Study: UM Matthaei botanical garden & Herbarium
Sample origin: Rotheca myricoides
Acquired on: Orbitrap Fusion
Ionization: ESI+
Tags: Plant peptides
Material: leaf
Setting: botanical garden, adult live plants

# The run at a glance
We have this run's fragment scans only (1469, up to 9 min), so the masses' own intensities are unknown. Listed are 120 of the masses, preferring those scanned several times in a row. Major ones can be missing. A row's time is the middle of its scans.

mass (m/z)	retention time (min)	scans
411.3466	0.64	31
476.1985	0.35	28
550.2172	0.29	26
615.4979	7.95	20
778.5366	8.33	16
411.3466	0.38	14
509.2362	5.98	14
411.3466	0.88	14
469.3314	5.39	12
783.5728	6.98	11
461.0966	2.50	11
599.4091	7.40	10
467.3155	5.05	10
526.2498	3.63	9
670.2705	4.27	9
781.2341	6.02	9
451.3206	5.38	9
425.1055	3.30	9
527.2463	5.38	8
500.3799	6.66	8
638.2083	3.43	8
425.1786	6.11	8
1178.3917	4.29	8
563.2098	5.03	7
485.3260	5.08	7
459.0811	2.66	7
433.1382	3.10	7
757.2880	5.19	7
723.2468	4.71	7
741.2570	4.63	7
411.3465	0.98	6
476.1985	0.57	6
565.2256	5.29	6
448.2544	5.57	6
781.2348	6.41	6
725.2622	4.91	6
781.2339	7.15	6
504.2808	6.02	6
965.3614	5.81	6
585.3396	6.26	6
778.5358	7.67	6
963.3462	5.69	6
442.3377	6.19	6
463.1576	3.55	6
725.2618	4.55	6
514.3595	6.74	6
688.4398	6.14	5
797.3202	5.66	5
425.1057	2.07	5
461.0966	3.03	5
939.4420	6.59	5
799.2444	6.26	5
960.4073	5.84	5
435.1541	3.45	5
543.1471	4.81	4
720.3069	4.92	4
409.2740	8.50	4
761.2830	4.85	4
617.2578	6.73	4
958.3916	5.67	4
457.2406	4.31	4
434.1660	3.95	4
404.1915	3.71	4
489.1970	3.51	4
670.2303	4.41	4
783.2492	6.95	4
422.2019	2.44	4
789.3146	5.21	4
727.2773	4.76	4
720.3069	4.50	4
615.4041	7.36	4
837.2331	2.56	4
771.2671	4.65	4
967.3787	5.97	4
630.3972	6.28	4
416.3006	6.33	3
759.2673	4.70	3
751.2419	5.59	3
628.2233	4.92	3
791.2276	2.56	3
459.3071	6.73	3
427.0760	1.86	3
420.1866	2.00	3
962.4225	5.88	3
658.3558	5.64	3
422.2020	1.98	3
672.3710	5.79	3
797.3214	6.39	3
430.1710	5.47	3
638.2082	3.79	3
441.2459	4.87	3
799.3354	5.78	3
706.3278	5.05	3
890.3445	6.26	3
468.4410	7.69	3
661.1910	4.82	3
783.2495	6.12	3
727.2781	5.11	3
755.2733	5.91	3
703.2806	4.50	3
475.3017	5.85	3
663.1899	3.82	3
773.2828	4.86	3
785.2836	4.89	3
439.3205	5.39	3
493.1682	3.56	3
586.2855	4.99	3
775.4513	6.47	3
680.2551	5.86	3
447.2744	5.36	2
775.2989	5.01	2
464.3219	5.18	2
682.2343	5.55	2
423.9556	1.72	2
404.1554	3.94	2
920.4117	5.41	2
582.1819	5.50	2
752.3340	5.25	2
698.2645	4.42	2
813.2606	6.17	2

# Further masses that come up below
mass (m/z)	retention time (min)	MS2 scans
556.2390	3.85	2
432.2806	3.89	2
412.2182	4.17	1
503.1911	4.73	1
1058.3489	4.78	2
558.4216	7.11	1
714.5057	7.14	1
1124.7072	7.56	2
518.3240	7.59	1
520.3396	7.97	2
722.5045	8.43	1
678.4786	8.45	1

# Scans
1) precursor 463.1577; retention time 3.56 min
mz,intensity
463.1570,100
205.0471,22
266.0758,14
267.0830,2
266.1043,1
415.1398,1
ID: [M+Na]+ of C21H28O10; best candidate, uncertain: COc1cc(C(O)C(CO)Oc2c(OC)cc(C(O)C(O)CO)cc2OC)ccc1O. (p = 0.61).
Structure candidates for C21H28O10 [M+Na]+, most likely first:
COc1cc(C(O)C(CO)Oc2c(OC)cc(C(O)C(O)CO)cc2OC)ccc1O, p=0.61
something else, p=0.39
Fragment ions:
205.0471: C9H10NaO4+
266.0758: C11H15NaO6+•
267.0830: C11H16NaO6+
463.1570: C21H28NaO10+ (precursor)

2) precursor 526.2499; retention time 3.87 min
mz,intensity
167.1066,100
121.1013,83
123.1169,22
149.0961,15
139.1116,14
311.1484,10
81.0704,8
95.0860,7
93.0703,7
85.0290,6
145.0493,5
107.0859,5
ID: Tentatively CC(=CCOC1OC(CO)C(O)C(O)C1O)CCC=C(C)C(=O)OC1OC(CO)C(O)C(O)C1O or a related isomer (C22H36O13, [M+NH4]+). (p = 0.51).
Structure candidates for C22H36O13 [M+NH4]+, most likely first:
CC(=CCOC1OC(CO)C(O)C(O)C1O)CCC=C(C)C(=O)OC1OC(CO)C(O)C(O)C1O, p=0.20
6-O-Oleuropeoylsucrose, CC(C)(O)C1CC=C(C(=O)OCC2OC(OC3(CO)OC(CO)C(O)C3O)C(O)C(O)C2O)CC1, p=0.03
something else, p=0.77
Fragment ions:
81.0704: C6H9+
85.0290: C4H5O2+
93.0703: C7H9+
95.0860: C7H11+
107.0859: C8H11+
121.1013: C9H13+
123.1169: C9H15+
139.1116: C9H15O+
145.0493: C6H9O4+
149.0961: C10H13O+
167.1066: C10H15O2+

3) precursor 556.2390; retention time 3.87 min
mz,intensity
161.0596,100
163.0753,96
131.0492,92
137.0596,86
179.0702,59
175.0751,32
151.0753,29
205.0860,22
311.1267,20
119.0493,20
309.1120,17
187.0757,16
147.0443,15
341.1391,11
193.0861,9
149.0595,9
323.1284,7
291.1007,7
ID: Tentatively COc1cc(C(OC2OC(CO)C(O)C(O)C2O)C(CO)Oc2ccc(C=CCO)cc2OC)ccc1O or a related isomer (C26H34O12, [M+NH4]+). (p = 0.53).
Fragment ions:
119.0493: C8H7O+
131.0492: C9H7O+
137.0596: C8H9O2+
147.0443: C9H7O2+
149.0595: C9H9O2+
151.0753: C9H11O2+
161.0596: C10H9O2+
163.0753: C10H11O2+
175.0751: C11H11O2+
179.0702: C10H11O3+
187.0757: C12H11O2+
193.0861: C11H13O3+
205.0860: C12H13O3+
291.1007: C19H15O3+

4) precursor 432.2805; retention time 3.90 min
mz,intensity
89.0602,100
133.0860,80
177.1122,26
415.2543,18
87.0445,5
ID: [M+NH4]+ of C18H38O10, probably Nonaethylene glycol, OCCOCCOCCOCCOCCOCCOCCOCCOCCO. (p = 0.88). Class: Organooxygen compounds.
Structure candidates for C18H38O10 [M+NH4]+, most likely first:
Nonaethylene glycol, OCCOCCOCCOCCOCCOCCOCCOCCOCCO, p=0.88
something else, p=0.12
Fragment ions:
87.0445: C4H7O2+
89.0602: C4H9O2+ (piece *CCOCCO)
133.0860: C6H13O3+ (piece *CCOCCOCCO)
177.1122: C8H17O4+ (piece *CCOCCOCCOCCO)
415.2543: C18H39O10+ (NH3 lost)

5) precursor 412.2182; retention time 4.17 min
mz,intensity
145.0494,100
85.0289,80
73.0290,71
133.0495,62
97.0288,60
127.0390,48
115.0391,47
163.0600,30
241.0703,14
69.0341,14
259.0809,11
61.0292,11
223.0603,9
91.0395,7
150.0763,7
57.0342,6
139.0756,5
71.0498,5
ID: Neutral formula C17H30O10 ([M+NH4]+); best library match 3-Hexenylvicianoside, SMILES CCC=CCCOC1OC(COC2OCC(O)C(O)C2O)C(O)C(O)C1O. No standard was run, so an isomer is possible. Compound class: Lipids and lipid-like molecules / Fatty Acyls.
Fragment ions:
57.0342: C3H5O+
61.0292: C2H5O2+
69.0341: C4H5O+
71.0498: C4H7O+
73.0290: C3H5O2+
85.0289: C4H5O2+
91.0395: C3H7O3+
97.0288: C5H5O2+
115.0391: C5H7O3+
127.0390: C6H7O3+
133.0495: C5H9O4+
139.0756: C8H11O2+
145.0494: C6H9O4+
150.0763: C5H12NO4+
163.0600: C6H11O5+
223.0603: C11H11O5+

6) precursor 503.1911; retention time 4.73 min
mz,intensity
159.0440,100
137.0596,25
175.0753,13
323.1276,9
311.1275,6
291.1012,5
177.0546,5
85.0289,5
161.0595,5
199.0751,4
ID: Tentatively Dehydrodiconiferyl alcohol 4-O-beta-D-glucopyranoside, COc1cc(C2Oc3c(OC)cc(C=CCO)cc3C2CO)ccc1OC1OC(CO)C(O)C(O)C1O or a related isomer (C26H32O11, [M+H-H2O]+). (p = 0.52). Class: 2-arylbenzofuran flavonoids.
Fragment ions:
85.0289: C4H5O2+
137.0596: C8H9O2+
159.0440: C10H7O2+
161.0595: C10H9O2+
175.0753: C11H11O2+
177.0546: C10H9O3+
199.0751: C13H11O2+
291.1012: C19H15O3+
311.1275: C19H19O4+
323.1276: C20H19O4+

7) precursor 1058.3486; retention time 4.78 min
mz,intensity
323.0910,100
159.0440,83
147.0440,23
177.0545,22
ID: Tentatively C=C1C(OC(=O)C=Cc2ccc(O)cc2)CC2(O)C(C=O)=COC(OC3OC(CO)C(O)C(O)C3O)C12 or a related isomer (C25H28O12, [2M+NH4]+). Another ion of the same compound would help confirm this. (p = 0.51).
Fragment ions:
147.0440: C9H7O2+
159.0440: C10H7O2+
177.0545: C10H9O3+
323.0910: C19H15O5+

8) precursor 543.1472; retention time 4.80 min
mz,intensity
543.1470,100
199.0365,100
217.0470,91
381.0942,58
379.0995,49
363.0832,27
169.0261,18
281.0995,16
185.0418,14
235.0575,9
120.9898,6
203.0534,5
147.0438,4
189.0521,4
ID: Tentatively C=C1C(OC(=O)C=Cc2ccc(O)cc2)CC2(O)C(C=O)=COC(OC3OC(CO)C(O)C(O)C3O)C12 or a related isomer (C25H28O12, [M+Na]+). (p = 0.52).
Structure candidates for C25H28O12 [M+Na]+, most likely first:
C=C1C(OC(=O)C=Cc2ccc(O)cc2)CC2(O)C(C=O)=COC(OC3OC(CO)C(O)C(O)C3O)C12, p=0.32
O=C(C=Cc1ccc(O)cc1)OCC1=CCC2C(C(=O)O)=COC(OC3OC(CO)C(O)C(O)C3O)C12, p=0.06
something else, p=0.62
Fragment ions:
120.9898: C4H2NaO3+
147.0438: C9H7O2+
169.0261: C9H6NaO2+
185.0418: C6H10NaO5+
189.0521: C9H10NaO3+
199.0365: C10H8NaO3+
203.0534: C6H12NaO6+
217.0470: C10H10NaO4+
235.0575: C10H12NaO5+
281.0995: C12H18NaO6+
363.0832: C19H16NaO6+
379.0995: C16H20NaO9+
381.0942: C19H18NaO7+
543.1470: C25H28NaO12+ (precursor)

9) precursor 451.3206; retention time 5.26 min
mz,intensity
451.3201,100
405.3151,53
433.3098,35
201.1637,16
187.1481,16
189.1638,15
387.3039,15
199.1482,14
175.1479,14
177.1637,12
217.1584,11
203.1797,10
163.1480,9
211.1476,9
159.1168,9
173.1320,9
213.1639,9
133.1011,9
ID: [M+H]+, C30H42O3, CC(C)=CC1C=C(C2CCC3(C)C4=CCC5C(C)(C)C(=O)CCC5(C)C4CCC23C)C(=O)O1, Dysolenticin B [level 2]. Compound class: Lipids and lipid-like molecules > Prenol lipids.
Fragment ions:
133.1011: C10H13+
159.1168: C12H15+
163.1480: C12H19+
173.1320: C13H17+
175.1479: C13H19+
177.1637: C13H21+
187.1481: C14H19+
189.1638: C14H21+
199.1482: C15H19+
201.1637: C15H21+
203.1797: C15H23+
211.1476: C16H19+
213.1639: C16H21+
217.1584: C15H21O+
387.3039: C29H39+ (CH2O2 + H2O lost)
405.3151: C29H41O+ (CH2O2 lost)
433.3098: C30H41O2+ (H2O lost)
451.3201: C30H43O3+ (precursor)

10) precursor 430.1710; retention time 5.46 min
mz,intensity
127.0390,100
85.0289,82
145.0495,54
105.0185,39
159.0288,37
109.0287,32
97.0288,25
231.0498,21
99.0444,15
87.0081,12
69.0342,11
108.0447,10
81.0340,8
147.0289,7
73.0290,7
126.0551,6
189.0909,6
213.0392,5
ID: Tentatively C=CCc1ccc(OC2OC(COC(=O)CC(=O)O)C(O)C(O)C2O)c(OC)c1 or a related isomer (C19H24O10, [M+NH4]+). (p = 0.50).
Structure candidates for C19H24O10 [M+NH4]+, most likely first:
C=CCc1ccc(OC2OC(COC(=O)CC(=O)O)C(O)C(O)C2O)c(OC)c1, p=0.26
something else, p=0.74
Fragment ions:
69.0342: C4H5O+
73.0290: C3H5O2+
81.0340: C5H5O+
85.0289: C4H5O2+
87.0081: C3H3O3+
97.0288: C5H5O2+
99.0444: C5H7O2+
105.0185: C3H5O4+
109.0287: C6H5O2+
127.0390: C6H7O3+
145.0495: C6H9O4+
147.0289: C5H7O5+
159.0288: C6H7O5+
189.0909: C12H13O2+
213.0392: C9H9O6+
231.0498: C9H11O7+

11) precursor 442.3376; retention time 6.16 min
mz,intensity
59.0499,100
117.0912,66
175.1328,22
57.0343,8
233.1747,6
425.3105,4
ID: [M+NH4]+ of C21H44O8, probably PPG (7), CC(O)COC(C)COC(C)COC(C)COC(C)COC(C)COC(C)CO. (p = 0.86). Class: Organooxygen compounds.
Structure candidates for C21H44O8 [M+NH4]+, most likely first:
PPG (7), CC(O)COC(C)COC(C)COC(C)COC(C)COC(C)COC(C)CO, p=0.86
CC(O)COCC(C)OCC(C)OCC(C)OCC(C)OCC(C)OCC(C)O, p=0.03
something else, p=0.11
Fragment ions:
57.0343: C3H5O+
59.0499: C3H7O+
117.0912: C6H13O2+
175.1328: C9H19O3+
233.1747: C12H25O4+
425.3105: C21H45O8+ (NH3 lost)

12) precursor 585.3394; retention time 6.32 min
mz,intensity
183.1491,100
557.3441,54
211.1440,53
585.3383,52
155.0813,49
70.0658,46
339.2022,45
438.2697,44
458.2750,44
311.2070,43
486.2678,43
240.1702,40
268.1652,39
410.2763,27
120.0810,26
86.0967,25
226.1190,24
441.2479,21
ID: Tentatively CCC(C)C1NC(=O)C2CCCN2C(=O)CNC(=O)C(C)NC(=O)C(Cc2ccccc2)NC(=O)C(C(C)C)NC1=O or a related isomer (C30H44N6O6, [M+H]+). (p = 0.52). Class: Carboxylic acids and derivatives.
Structure candidates for C30H44N6O6 [M+H]+, most likely first:
CCC(C)C1NC(=O)C2CCCN2C(=O)CNC(=O)C(C)NC(=O)C(Cc2ccccc2)NC(=O)C(C(C)C)NC1=O, p=0.14
something else, p=0.86
Fragment ions:
70.0658: C4H8N+
86.0967: C5H12N+
120.0810: C8H10N+
155.0813: C7H11N2O2+
183.1491: C10H19N2O+
211.1440: C11H19N2O2+
226.1190: C10H16N3O3+
240.1702: C12H22N3O2+
268.1652: C13H22N3O3+
311.2070: C15H27N4O3+
339.2022: C16H27N4O4+
410.2763: C20H36N5O4+
438.2697: C21H36N5O5+
458.2750: C24H36N5O4+
557.3441: C29H45N6O5+ (CO lost)
585.3383: C30H45N6O6+ (precursor)

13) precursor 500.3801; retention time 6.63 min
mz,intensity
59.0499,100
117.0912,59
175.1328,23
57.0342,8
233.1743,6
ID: [M+NH4]+ of C24H50O9, probably PPG (8), CC(O)COC(C)COC(C)COC(C)COC(C)COC(C)COC(C)COC(C)CO. (p = 0.72). Class: Organooxygen compounds.
Structure candidates for C24H50O9 [M+NH4]+, most likely first:
PPG (8), CC(O)COC(C)COC(C)COC(C)COC(C)COC(C)COC(C)COC(C)CO, p=0.72
CC(O)COC(C)COC(C)COC(C)COCC(C)OCC(C)OCC(C)OCC(C)O, p=0.06
something else, p=0.22
Fragment ions:
57.0342: C3H5O+
59.0499: C3H7O+
117.0912: C6H13O2+
175.1328: C9H19O3+
233.1743: C12H25O4+

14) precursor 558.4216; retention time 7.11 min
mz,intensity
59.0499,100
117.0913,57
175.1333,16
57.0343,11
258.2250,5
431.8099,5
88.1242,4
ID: [M+NH4]+ of C27H56O10: PPG (9), CC(O)COC(C)COC(C)COC(C)COC(C)COC(C)COC(C)COC(C)COC(C)CO. (p = 0.97). Class: Organooxygen compounds.
Structure candidates for C27H56O10 [M+NH4]+, most likely first:
PPG (9), CC(O)COC(C)COC(C)COC(C)COC(C)COC(C)COC(C)COC(C)COC(C)CO, p=0.97
something else, p=0.03
Fragment ions:
57.0343: C3H5O+
59.0499: C3H7O+
117.0913: C6H13O2+
175.1333: C9H19O3+

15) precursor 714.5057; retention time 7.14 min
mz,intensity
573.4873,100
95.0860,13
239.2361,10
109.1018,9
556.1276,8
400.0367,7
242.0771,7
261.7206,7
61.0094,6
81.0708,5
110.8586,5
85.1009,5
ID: Level 3: PE 34:3 | C39H72NO8P | [M+H]+. Only the total of carbons and double bonds is known.
Fragment ions:
81.0708: C6H9+
85.1009: C6H13+
95.0860: C7H11+
109.1018: C8H13+
239.2361: C16H31O+
573.4873: C37H65O4+

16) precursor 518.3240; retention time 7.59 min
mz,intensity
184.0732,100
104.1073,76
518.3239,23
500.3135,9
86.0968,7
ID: Level 3: LPC 18:3 | C26H48NO7P | [M+H]+.
Fragment ions:
86.0968: C5H12N+
104.1073: C5H14NO+
184.0732: C5H15NO4P+
500.3135: C26H47NO6P+ (H2O lost)
518.3239: C26H49NO7P+ (precursor)

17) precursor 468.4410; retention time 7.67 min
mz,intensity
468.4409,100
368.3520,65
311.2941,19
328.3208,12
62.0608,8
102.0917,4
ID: Likely CCCCCCCCCCCCCCCCCC(=O)OCCN1C(C)(C)CC(O)CC1(C)C or a close isomer (C29H57NO3, [M+H]+). (p = 0.72). Class: Fatty Acyls.
Fragment ions:
62.0608: C2H8NO+
102.0917: C5H12NO+
311.2941: C20H39O2+
328.3208: C20H42NO2+
368.3520: C23H46NO2+
468.4409: C29H58NO3+ (precursor)

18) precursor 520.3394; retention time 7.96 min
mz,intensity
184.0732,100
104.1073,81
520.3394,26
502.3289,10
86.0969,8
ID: LPC 18:2, C26H50NO7P, [M+H]+; lysophosphatidylcholine by its class-specific fragments.
Fragment ions:
86.0969: C5H12N+
104.1073: C5H14NO+
184.0732: C5H15NO4P+
502.3289: C26H49NO6P+ (H2O lost)
520.3394: C26H51NO7P+ (precursor)

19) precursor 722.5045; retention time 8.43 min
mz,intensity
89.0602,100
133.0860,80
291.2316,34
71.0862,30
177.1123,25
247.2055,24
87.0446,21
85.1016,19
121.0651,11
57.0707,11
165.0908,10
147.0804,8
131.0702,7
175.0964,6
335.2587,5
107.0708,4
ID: Tentatively CCCCCCCCCc1ccc(OCCOCCOCCOCCOCCOCCOCCOCCOCCOCCOCCO)cc1 or a related isomer (C37H68O12, [M+NH4]+). (p = 0.53). Class: Phenol ethers.
Structure candidates for C37H68O12 [M+NH4]+, most likely first:
CCCCCCCCCc1ccc(OCCOCCOCCOCCOCCOCCOCCOCCOCCOCCOCCO)cc1, p=0.37
CCCCCCC(C)(C)c1ccc(OCCOCCOCCOCCOCCOCCOCCOCCOCCOCCOCCO)cc1, p=0.11
CCC(C)CCC(CC)c1ccc(OCCOCCOCCOCCOCCOCCOCCOCCOCCOCCOCCO)cc1, p=0.06
something else, p=0.46
Fragment ions:
57.0707: C4H9+
71.0862: C5H11+
85.1016: C6H13+
87.0446: C4H7O2+
89.0602: C4H9O2+
107.0708: C4H11O3+
121.0651: C8H9O+
131.0702: C6H11O3+
133.0860: C6H13O3+
147.0804: C10H11O+
165.0908: C10H13O2+
175.0964: C8H15O4+
177.1123: C8H17O4+
247.2055: C17H27O+
291.2316: C19H31O2+
335.2587: C21H35O3+

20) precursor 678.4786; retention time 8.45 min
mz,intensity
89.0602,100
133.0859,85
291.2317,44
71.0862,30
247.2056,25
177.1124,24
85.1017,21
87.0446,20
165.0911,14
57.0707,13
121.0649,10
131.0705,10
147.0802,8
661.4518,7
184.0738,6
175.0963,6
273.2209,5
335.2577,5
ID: Tentatively CCCCCCCCCc1ccc(OCCOCCOCCOCCOCCOCCOCCOCCOCCOCCO)cc1 or a related isomer (C35H64O11, [M+NH4]+). (p = 0.52).
Structure candidates for C35H64O11 [M+NH4]+, most likely first:
CCCCCCCCCc1ccc(OCCOCCOCCOCCOCCOCCOCCOCCOCCOCCO)cc1, p=0.18
CCCCCCC(C)(C)c1ccc(OCCOCCOCCOCCOCCOCCOCCOCCOCCOCCO)cc1, p=0.14
CC(C)CC(C)CC(C)c1ccc(OCCOCCOCCOCCOCCOCCOCCOCCOCCOCCO)cc1, p=0.06
something else, p=0.62
Fragment ions:
57.0707: C4H9+
71.0862: C5H11+
85.1017: C6H13+
87.0446: C4H7O2+
89.0602: C4H9O2+
121.0649: C8H9O+
131.0705: C6H11O3+
133.0859: C6H13O3+
147.0802: C10H11O+
165.0911: C10H13O2+
175.0963: C8H15O4+
177.1124: C8H17O4+
247.2056: C17H27O+
273.2209: C19H29O+
291.2317: C19H31O2+
335.2577: C21H35O3+
661.4518: C35H65O11+ (NH3 lost)

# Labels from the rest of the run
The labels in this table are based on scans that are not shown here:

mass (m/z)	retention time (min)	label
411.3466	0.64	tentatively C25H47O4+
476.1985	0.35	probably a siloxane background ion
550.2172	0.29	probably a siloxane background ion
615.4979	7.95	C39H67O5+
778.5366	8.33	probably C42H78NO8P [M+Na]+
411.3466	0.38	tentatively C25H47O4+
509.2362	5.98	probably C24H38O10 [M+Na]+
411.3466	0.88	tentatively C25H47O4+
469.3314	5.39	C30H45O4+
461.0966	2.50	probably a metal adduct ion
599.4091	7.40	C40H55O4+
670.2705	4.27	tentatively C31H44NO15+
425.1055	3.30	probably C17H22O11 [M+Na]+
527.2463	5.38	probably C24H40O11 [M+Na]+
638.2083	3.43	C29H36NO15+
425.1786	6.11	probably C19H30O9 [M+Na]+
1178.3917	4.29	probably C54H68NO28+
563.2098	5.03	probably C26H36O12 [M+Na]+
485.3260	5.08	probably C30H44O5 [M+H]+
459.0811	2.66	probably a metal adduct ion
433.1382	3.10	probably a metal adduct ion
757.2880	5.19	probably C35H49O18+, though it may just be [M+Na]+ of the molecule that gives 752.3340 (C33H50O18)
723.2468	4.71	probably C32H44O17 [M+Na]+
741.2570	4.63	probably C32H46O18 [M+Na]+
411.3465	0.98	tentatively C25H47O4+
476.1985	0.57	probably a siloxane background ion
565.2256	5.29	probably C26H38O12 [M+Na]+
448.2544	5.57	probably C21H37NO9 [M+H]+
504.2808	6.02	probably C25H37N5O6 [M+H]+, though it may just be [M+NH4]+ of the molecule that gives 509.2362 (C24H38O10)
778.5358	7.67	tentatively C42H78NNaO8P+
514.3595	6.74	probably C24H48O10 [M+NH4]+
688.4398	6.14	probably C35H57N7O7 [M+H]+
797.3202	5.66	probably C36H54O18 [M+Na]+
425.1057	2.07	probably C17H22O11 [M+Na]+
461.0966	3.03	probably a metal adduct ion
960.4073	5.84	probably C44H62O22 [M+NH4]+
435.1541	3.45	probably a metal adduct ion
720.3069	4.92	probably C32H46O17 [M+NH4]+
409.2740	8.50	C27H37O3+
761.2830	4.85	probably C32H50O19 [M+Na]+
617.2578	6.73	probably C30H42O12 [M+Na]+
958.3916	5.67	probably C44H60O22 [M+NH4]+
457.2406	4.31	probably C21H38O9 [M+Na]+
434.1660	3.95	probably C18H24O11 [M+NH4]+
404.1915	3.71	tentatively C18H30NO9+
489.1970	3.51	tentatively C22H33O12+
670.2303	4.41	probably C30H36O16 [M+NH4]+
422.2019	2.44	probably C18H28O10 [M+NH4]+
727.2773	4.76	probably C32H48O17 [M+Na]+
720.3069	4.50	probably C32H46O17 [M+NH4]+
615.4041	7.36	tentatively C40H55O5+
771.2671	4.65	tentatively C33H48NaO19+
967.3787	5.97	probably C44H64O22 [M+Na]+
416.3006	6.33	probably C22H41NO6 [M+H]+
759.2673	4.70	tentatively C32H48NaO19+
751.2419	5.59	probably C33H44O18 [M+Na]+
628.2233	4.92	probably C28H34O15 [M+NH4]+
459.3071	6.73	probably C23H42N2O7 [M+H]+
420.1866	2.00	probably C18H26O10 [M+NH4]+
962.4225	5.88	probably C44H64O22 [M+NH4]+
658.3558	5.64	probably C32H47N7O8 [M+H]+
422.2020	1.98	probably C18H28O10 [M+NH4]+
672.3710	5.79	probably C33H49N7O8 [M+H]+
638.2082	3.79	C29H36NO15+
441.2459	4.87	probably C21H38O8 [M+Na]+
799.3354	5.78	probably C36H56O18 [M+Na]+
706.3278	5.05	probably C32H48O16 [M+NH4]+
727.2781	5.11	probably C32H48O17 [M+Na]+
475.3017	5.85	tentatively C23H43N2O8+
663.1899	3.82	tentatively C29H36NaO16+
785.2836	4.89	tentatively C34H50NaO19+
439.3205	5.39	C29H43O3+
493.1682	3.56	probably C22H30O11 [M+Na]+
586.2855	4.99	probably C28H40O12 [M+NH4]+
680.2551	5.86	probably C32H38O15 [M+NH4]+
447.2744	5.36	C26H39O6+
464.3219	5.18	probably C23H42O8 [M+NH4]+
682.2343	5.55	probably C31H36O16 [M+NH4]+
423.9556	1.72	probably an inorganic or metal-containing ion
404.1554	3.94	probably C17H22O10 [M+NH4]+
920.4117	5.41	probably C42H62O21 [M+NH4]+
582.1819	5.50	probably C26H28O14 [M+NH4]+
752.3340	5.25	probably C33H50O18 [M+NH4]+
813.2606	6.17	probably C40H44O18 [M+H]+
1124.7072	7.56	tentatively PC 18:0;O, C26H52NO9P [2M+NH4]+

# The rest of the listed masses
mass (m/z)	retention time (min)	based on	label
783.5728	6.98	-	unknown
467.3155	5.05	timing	probably [M+H-H2O]+ of the molecule that gives 485.3260 (C30H44O5)
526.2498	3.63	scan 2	tentatively CC(=CCOC1OC(CO)C(O)C(O)C1O)CCC=C(C)C(=O)OC1OC(CO)C(O)C(O)C1O or an isomer, C22H36O13 [M+NH4]+
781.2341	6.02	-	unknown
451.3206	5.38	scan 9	putatively Dysolenticin B, C30H42O3 [M+H]+
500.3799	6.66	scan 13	likely PPG (8), C24H50O9 [M+NH4]+, usually a lab contaminant
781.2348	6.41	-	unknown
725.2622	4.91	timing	probably [M+Na]+ of the molecule that gives 720.3069 (C32H46O17)
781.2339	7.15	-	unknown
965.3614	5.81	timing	probably [M+Na]+ of the molecule that gives 960.4073 (C44H62O22)
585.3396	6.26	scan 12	tentatively CCC(C)C1NC(=O)C2CCCN2C(=O)CNC(=O)C(C)NC(=O)C(Cc2ccccc2)NC(=O)C(C(C)C)NC1=O or an isomer, C30H44N6O6 [M+H]+
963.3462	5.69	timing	probably [M+Na]+ of the molecule that gives 958.3916 (C44H60O22)
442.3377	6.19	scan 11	likely PPG (7), C21H44O8 [M+NH4]+, usually a lab contaminant
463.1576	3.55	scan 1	tentatively COc1cc(C(O)C(CO)Oc2c(OC)cc(C(O)C(O)CO)cc2OC)ccc1O, C21H28O10 [M+Na]+
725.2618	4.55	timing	probably [M+Na]+ of the molecule that gives 720.3069 (C32H46O17)
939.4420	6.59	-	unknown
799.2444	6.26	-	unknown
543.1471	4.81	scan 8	tentatively C=C1C(OC(=O)C=Cc2ccc(O)cc2)CC2(O)C(C=O)=COC(OC3OC(CO)C(O)C(O)C3O)C12 or an isomer, C25H28O12 [M+Na]+
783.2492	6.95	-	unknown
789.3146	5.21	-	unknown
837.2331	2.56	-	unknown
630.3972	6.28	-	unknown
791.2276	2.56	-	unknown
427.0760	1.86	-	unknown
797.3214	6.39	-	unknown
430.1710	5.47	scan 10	tentatively C=CCc1ccc(OC2OC(COC(=O)CC(=O)O)C(O)C(O)C2O)c(OC)c1 or an isomer, C19H24O10 [M+NH4]+
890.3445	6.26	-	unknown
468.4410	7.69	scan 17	likely CCCCCCCCCCCCCCCCCC(=O)OCCN1C(C)(C)CC(O)CC1(C)C or an isomer, C29H57NO3 [M+H]+, usually a lab contaminant
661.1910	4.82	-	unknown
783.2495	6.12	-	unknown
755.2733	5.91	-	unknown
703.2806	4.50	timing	probably [M+H]+ of the molecule that gives 720.3069 (C32H46O17)
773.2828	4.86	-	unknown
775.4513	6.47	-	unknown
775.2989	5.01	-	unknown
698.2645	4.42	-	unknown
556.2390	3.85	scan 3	tentatively COc1cc(C(OC2OC(CO)C(O)C(O)C2O)C(CO)Oc2ccc(C=CCO)cc2OC)ccc1O or an isomer, C26H34O12 [M+NH4]+
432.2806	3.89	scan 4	likely Nonaethylene glycol, C18H38O10 [M+NH4]+, usually a lab contaminant
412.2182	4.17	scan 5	putatively 3-Hexenylvicianoside or an isomer, C17H30O10 [M+NH4]+
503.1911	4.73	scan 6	tentatively Dehydrodiconiferyl alcohol 4-O-beta-D-glucopyranoside or an isomer, C26H32O11 [M+H-H2O]+
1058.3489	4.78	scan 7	tentatively C=C1C(OC(=O)C=Cc2ccc(O)cc2)CC2(O)C(C=O)=COC(OC3OC(CO)C(O)C(O)C3O)C12 or an isomer, C25H28O12 [2M+NH4]+
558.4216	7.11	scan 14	PPG (9), C27H56O10 [M+NH4]+, usually a lab contaminant
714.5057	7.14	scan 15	PE 34:3, C39H72NO8P [M+H]+
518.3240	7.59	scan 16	LPC 18:3, C26H48NO7P [M+H]+
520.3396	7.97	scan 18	LPC 18:2, C26H50NO7P [M+H]+
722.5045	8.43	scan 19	tentatively CCCCCCCCCc1ccc(OCCOCCOCCOCCOCCOCCOCCOCCOCCOCCOCCO)cc1 or an isomer, C37H68O12 [M+NH4]+, usually a lab contaminant
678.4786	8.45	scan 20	tentatively CCCCCCCCCc1ccc(OCCOCCOCCOCCOCCOCCOCCOCCOCCOCCO)cc1 or an isomer, C35H64O11 [M+NH4]+, usually a lab contaminant

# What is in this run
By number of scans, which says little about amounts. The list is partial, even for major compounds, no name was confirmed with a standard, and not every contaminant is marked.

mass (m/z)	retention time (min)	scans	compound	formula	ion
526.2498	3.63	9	tentatively CC(=CCOC1OC(CO)C(O)C(O)C1O)CCC=C(C)C(=O)OC1OC(CO)C(O)C(O)C1O or an isomer	C22H36O13	[M+NH4]+
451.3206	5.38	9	putatively Dysolenticin B	C30H42O3	[M+H]+
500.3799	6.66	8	likely PPG (8), usually a lab contaminant	C24H50O9	[M+NH4]+
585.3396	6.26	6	tentatively CCC(C)C1NC(=O)C2CCCN2C(=O)CNC(=O)C(C)NC(=O)C(Cc2ccccc2)NC(=O)C(C(C)C)NC1=O or an isomer	C30H44N6O6	[M+H]+
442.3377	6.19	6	likely PPG (7), usually a lab contaminant	C21H44O8	[M+NH4]+
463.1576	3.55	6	tentatively COc1cc(C(O)C(CO)Oc2c(OC)cc(C(O)C(O)CO)cc2OC)ccc1O	C21H28O10	[M+Na]+
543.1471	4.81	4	tentatively C=C1C(OC(=O)C=Cc2ccc(O)cc2)CC2(O)C(C=O)=COC(OC3OC(CO)C(O)C(O)C3O)C12 or an isomer	C25H28O12	[M+Na]+
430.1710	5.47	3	tentatively C=CCc1ccc(OC2OC(COC(=O)CC(=O)O)C(O)C(O)C2O)c(OC)c1 or an isomer	C19H24O10	[M+NH4]+
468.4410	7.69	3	likely CCCCCCCCCCCCCCCCCC(=O)OCCN1C(C)(C)CC(O)CC1(C)C or an isomer, usually a lab contaminant	C29H57NO3	[M+H]+
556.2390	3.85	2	tentatively COc1cc(C(OC2OC(CO)C(O)C(O)C2O)C(CO)Oc2ccc(C=CCO)cc2OC)ccc1O or an isomer	C26H34O12	[M+NH4]+
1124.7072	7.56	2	tentatively PC 18:0;O	C26H52NO9P	[2M+NH4]+
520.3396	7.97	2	LPC 18:2	C26H50NO7P	[M+H]+
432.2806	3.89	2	likely Nonaethylene glycol, usually a lab contaminant	C18H38O10	[M+NH4]+
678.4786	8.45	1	tentatively CCCCCCCCCc1ccc(OCCOCCOCCOCCOCCOCCOCCOCCOCCOCCO)cc1 or an isomer, usually a lab contaminant	C35H64O11	[M+NH4]+
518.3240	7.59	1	LPC 18:3	C26H48NO7P	[M+H]+
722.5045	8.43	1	tentatively CCCCCCCCCc1ccc(OCCOCCOCCOCCOCCOCCOCCOCCOCCOCCOCCO)cc1 or an isomer, usually a lab contaminant	C37H68O12	[M+NH4]+
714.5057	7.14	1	PE 34:3	C39H72NO8P	[M+H]+
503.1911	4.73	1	tentatively Dehydrodiconiferyl alcohol 4-O-beta-D-glucopyranoside or an isomer	C26H32O11	[M+H-H2O]+
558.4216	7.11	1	PPG (9), usually a lab contaminant	C27H56O10	[M+NH4]+
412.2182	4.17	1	putatively 3-Hexenylvicianoside or an isomer	C17H30O10	[M+NH4]+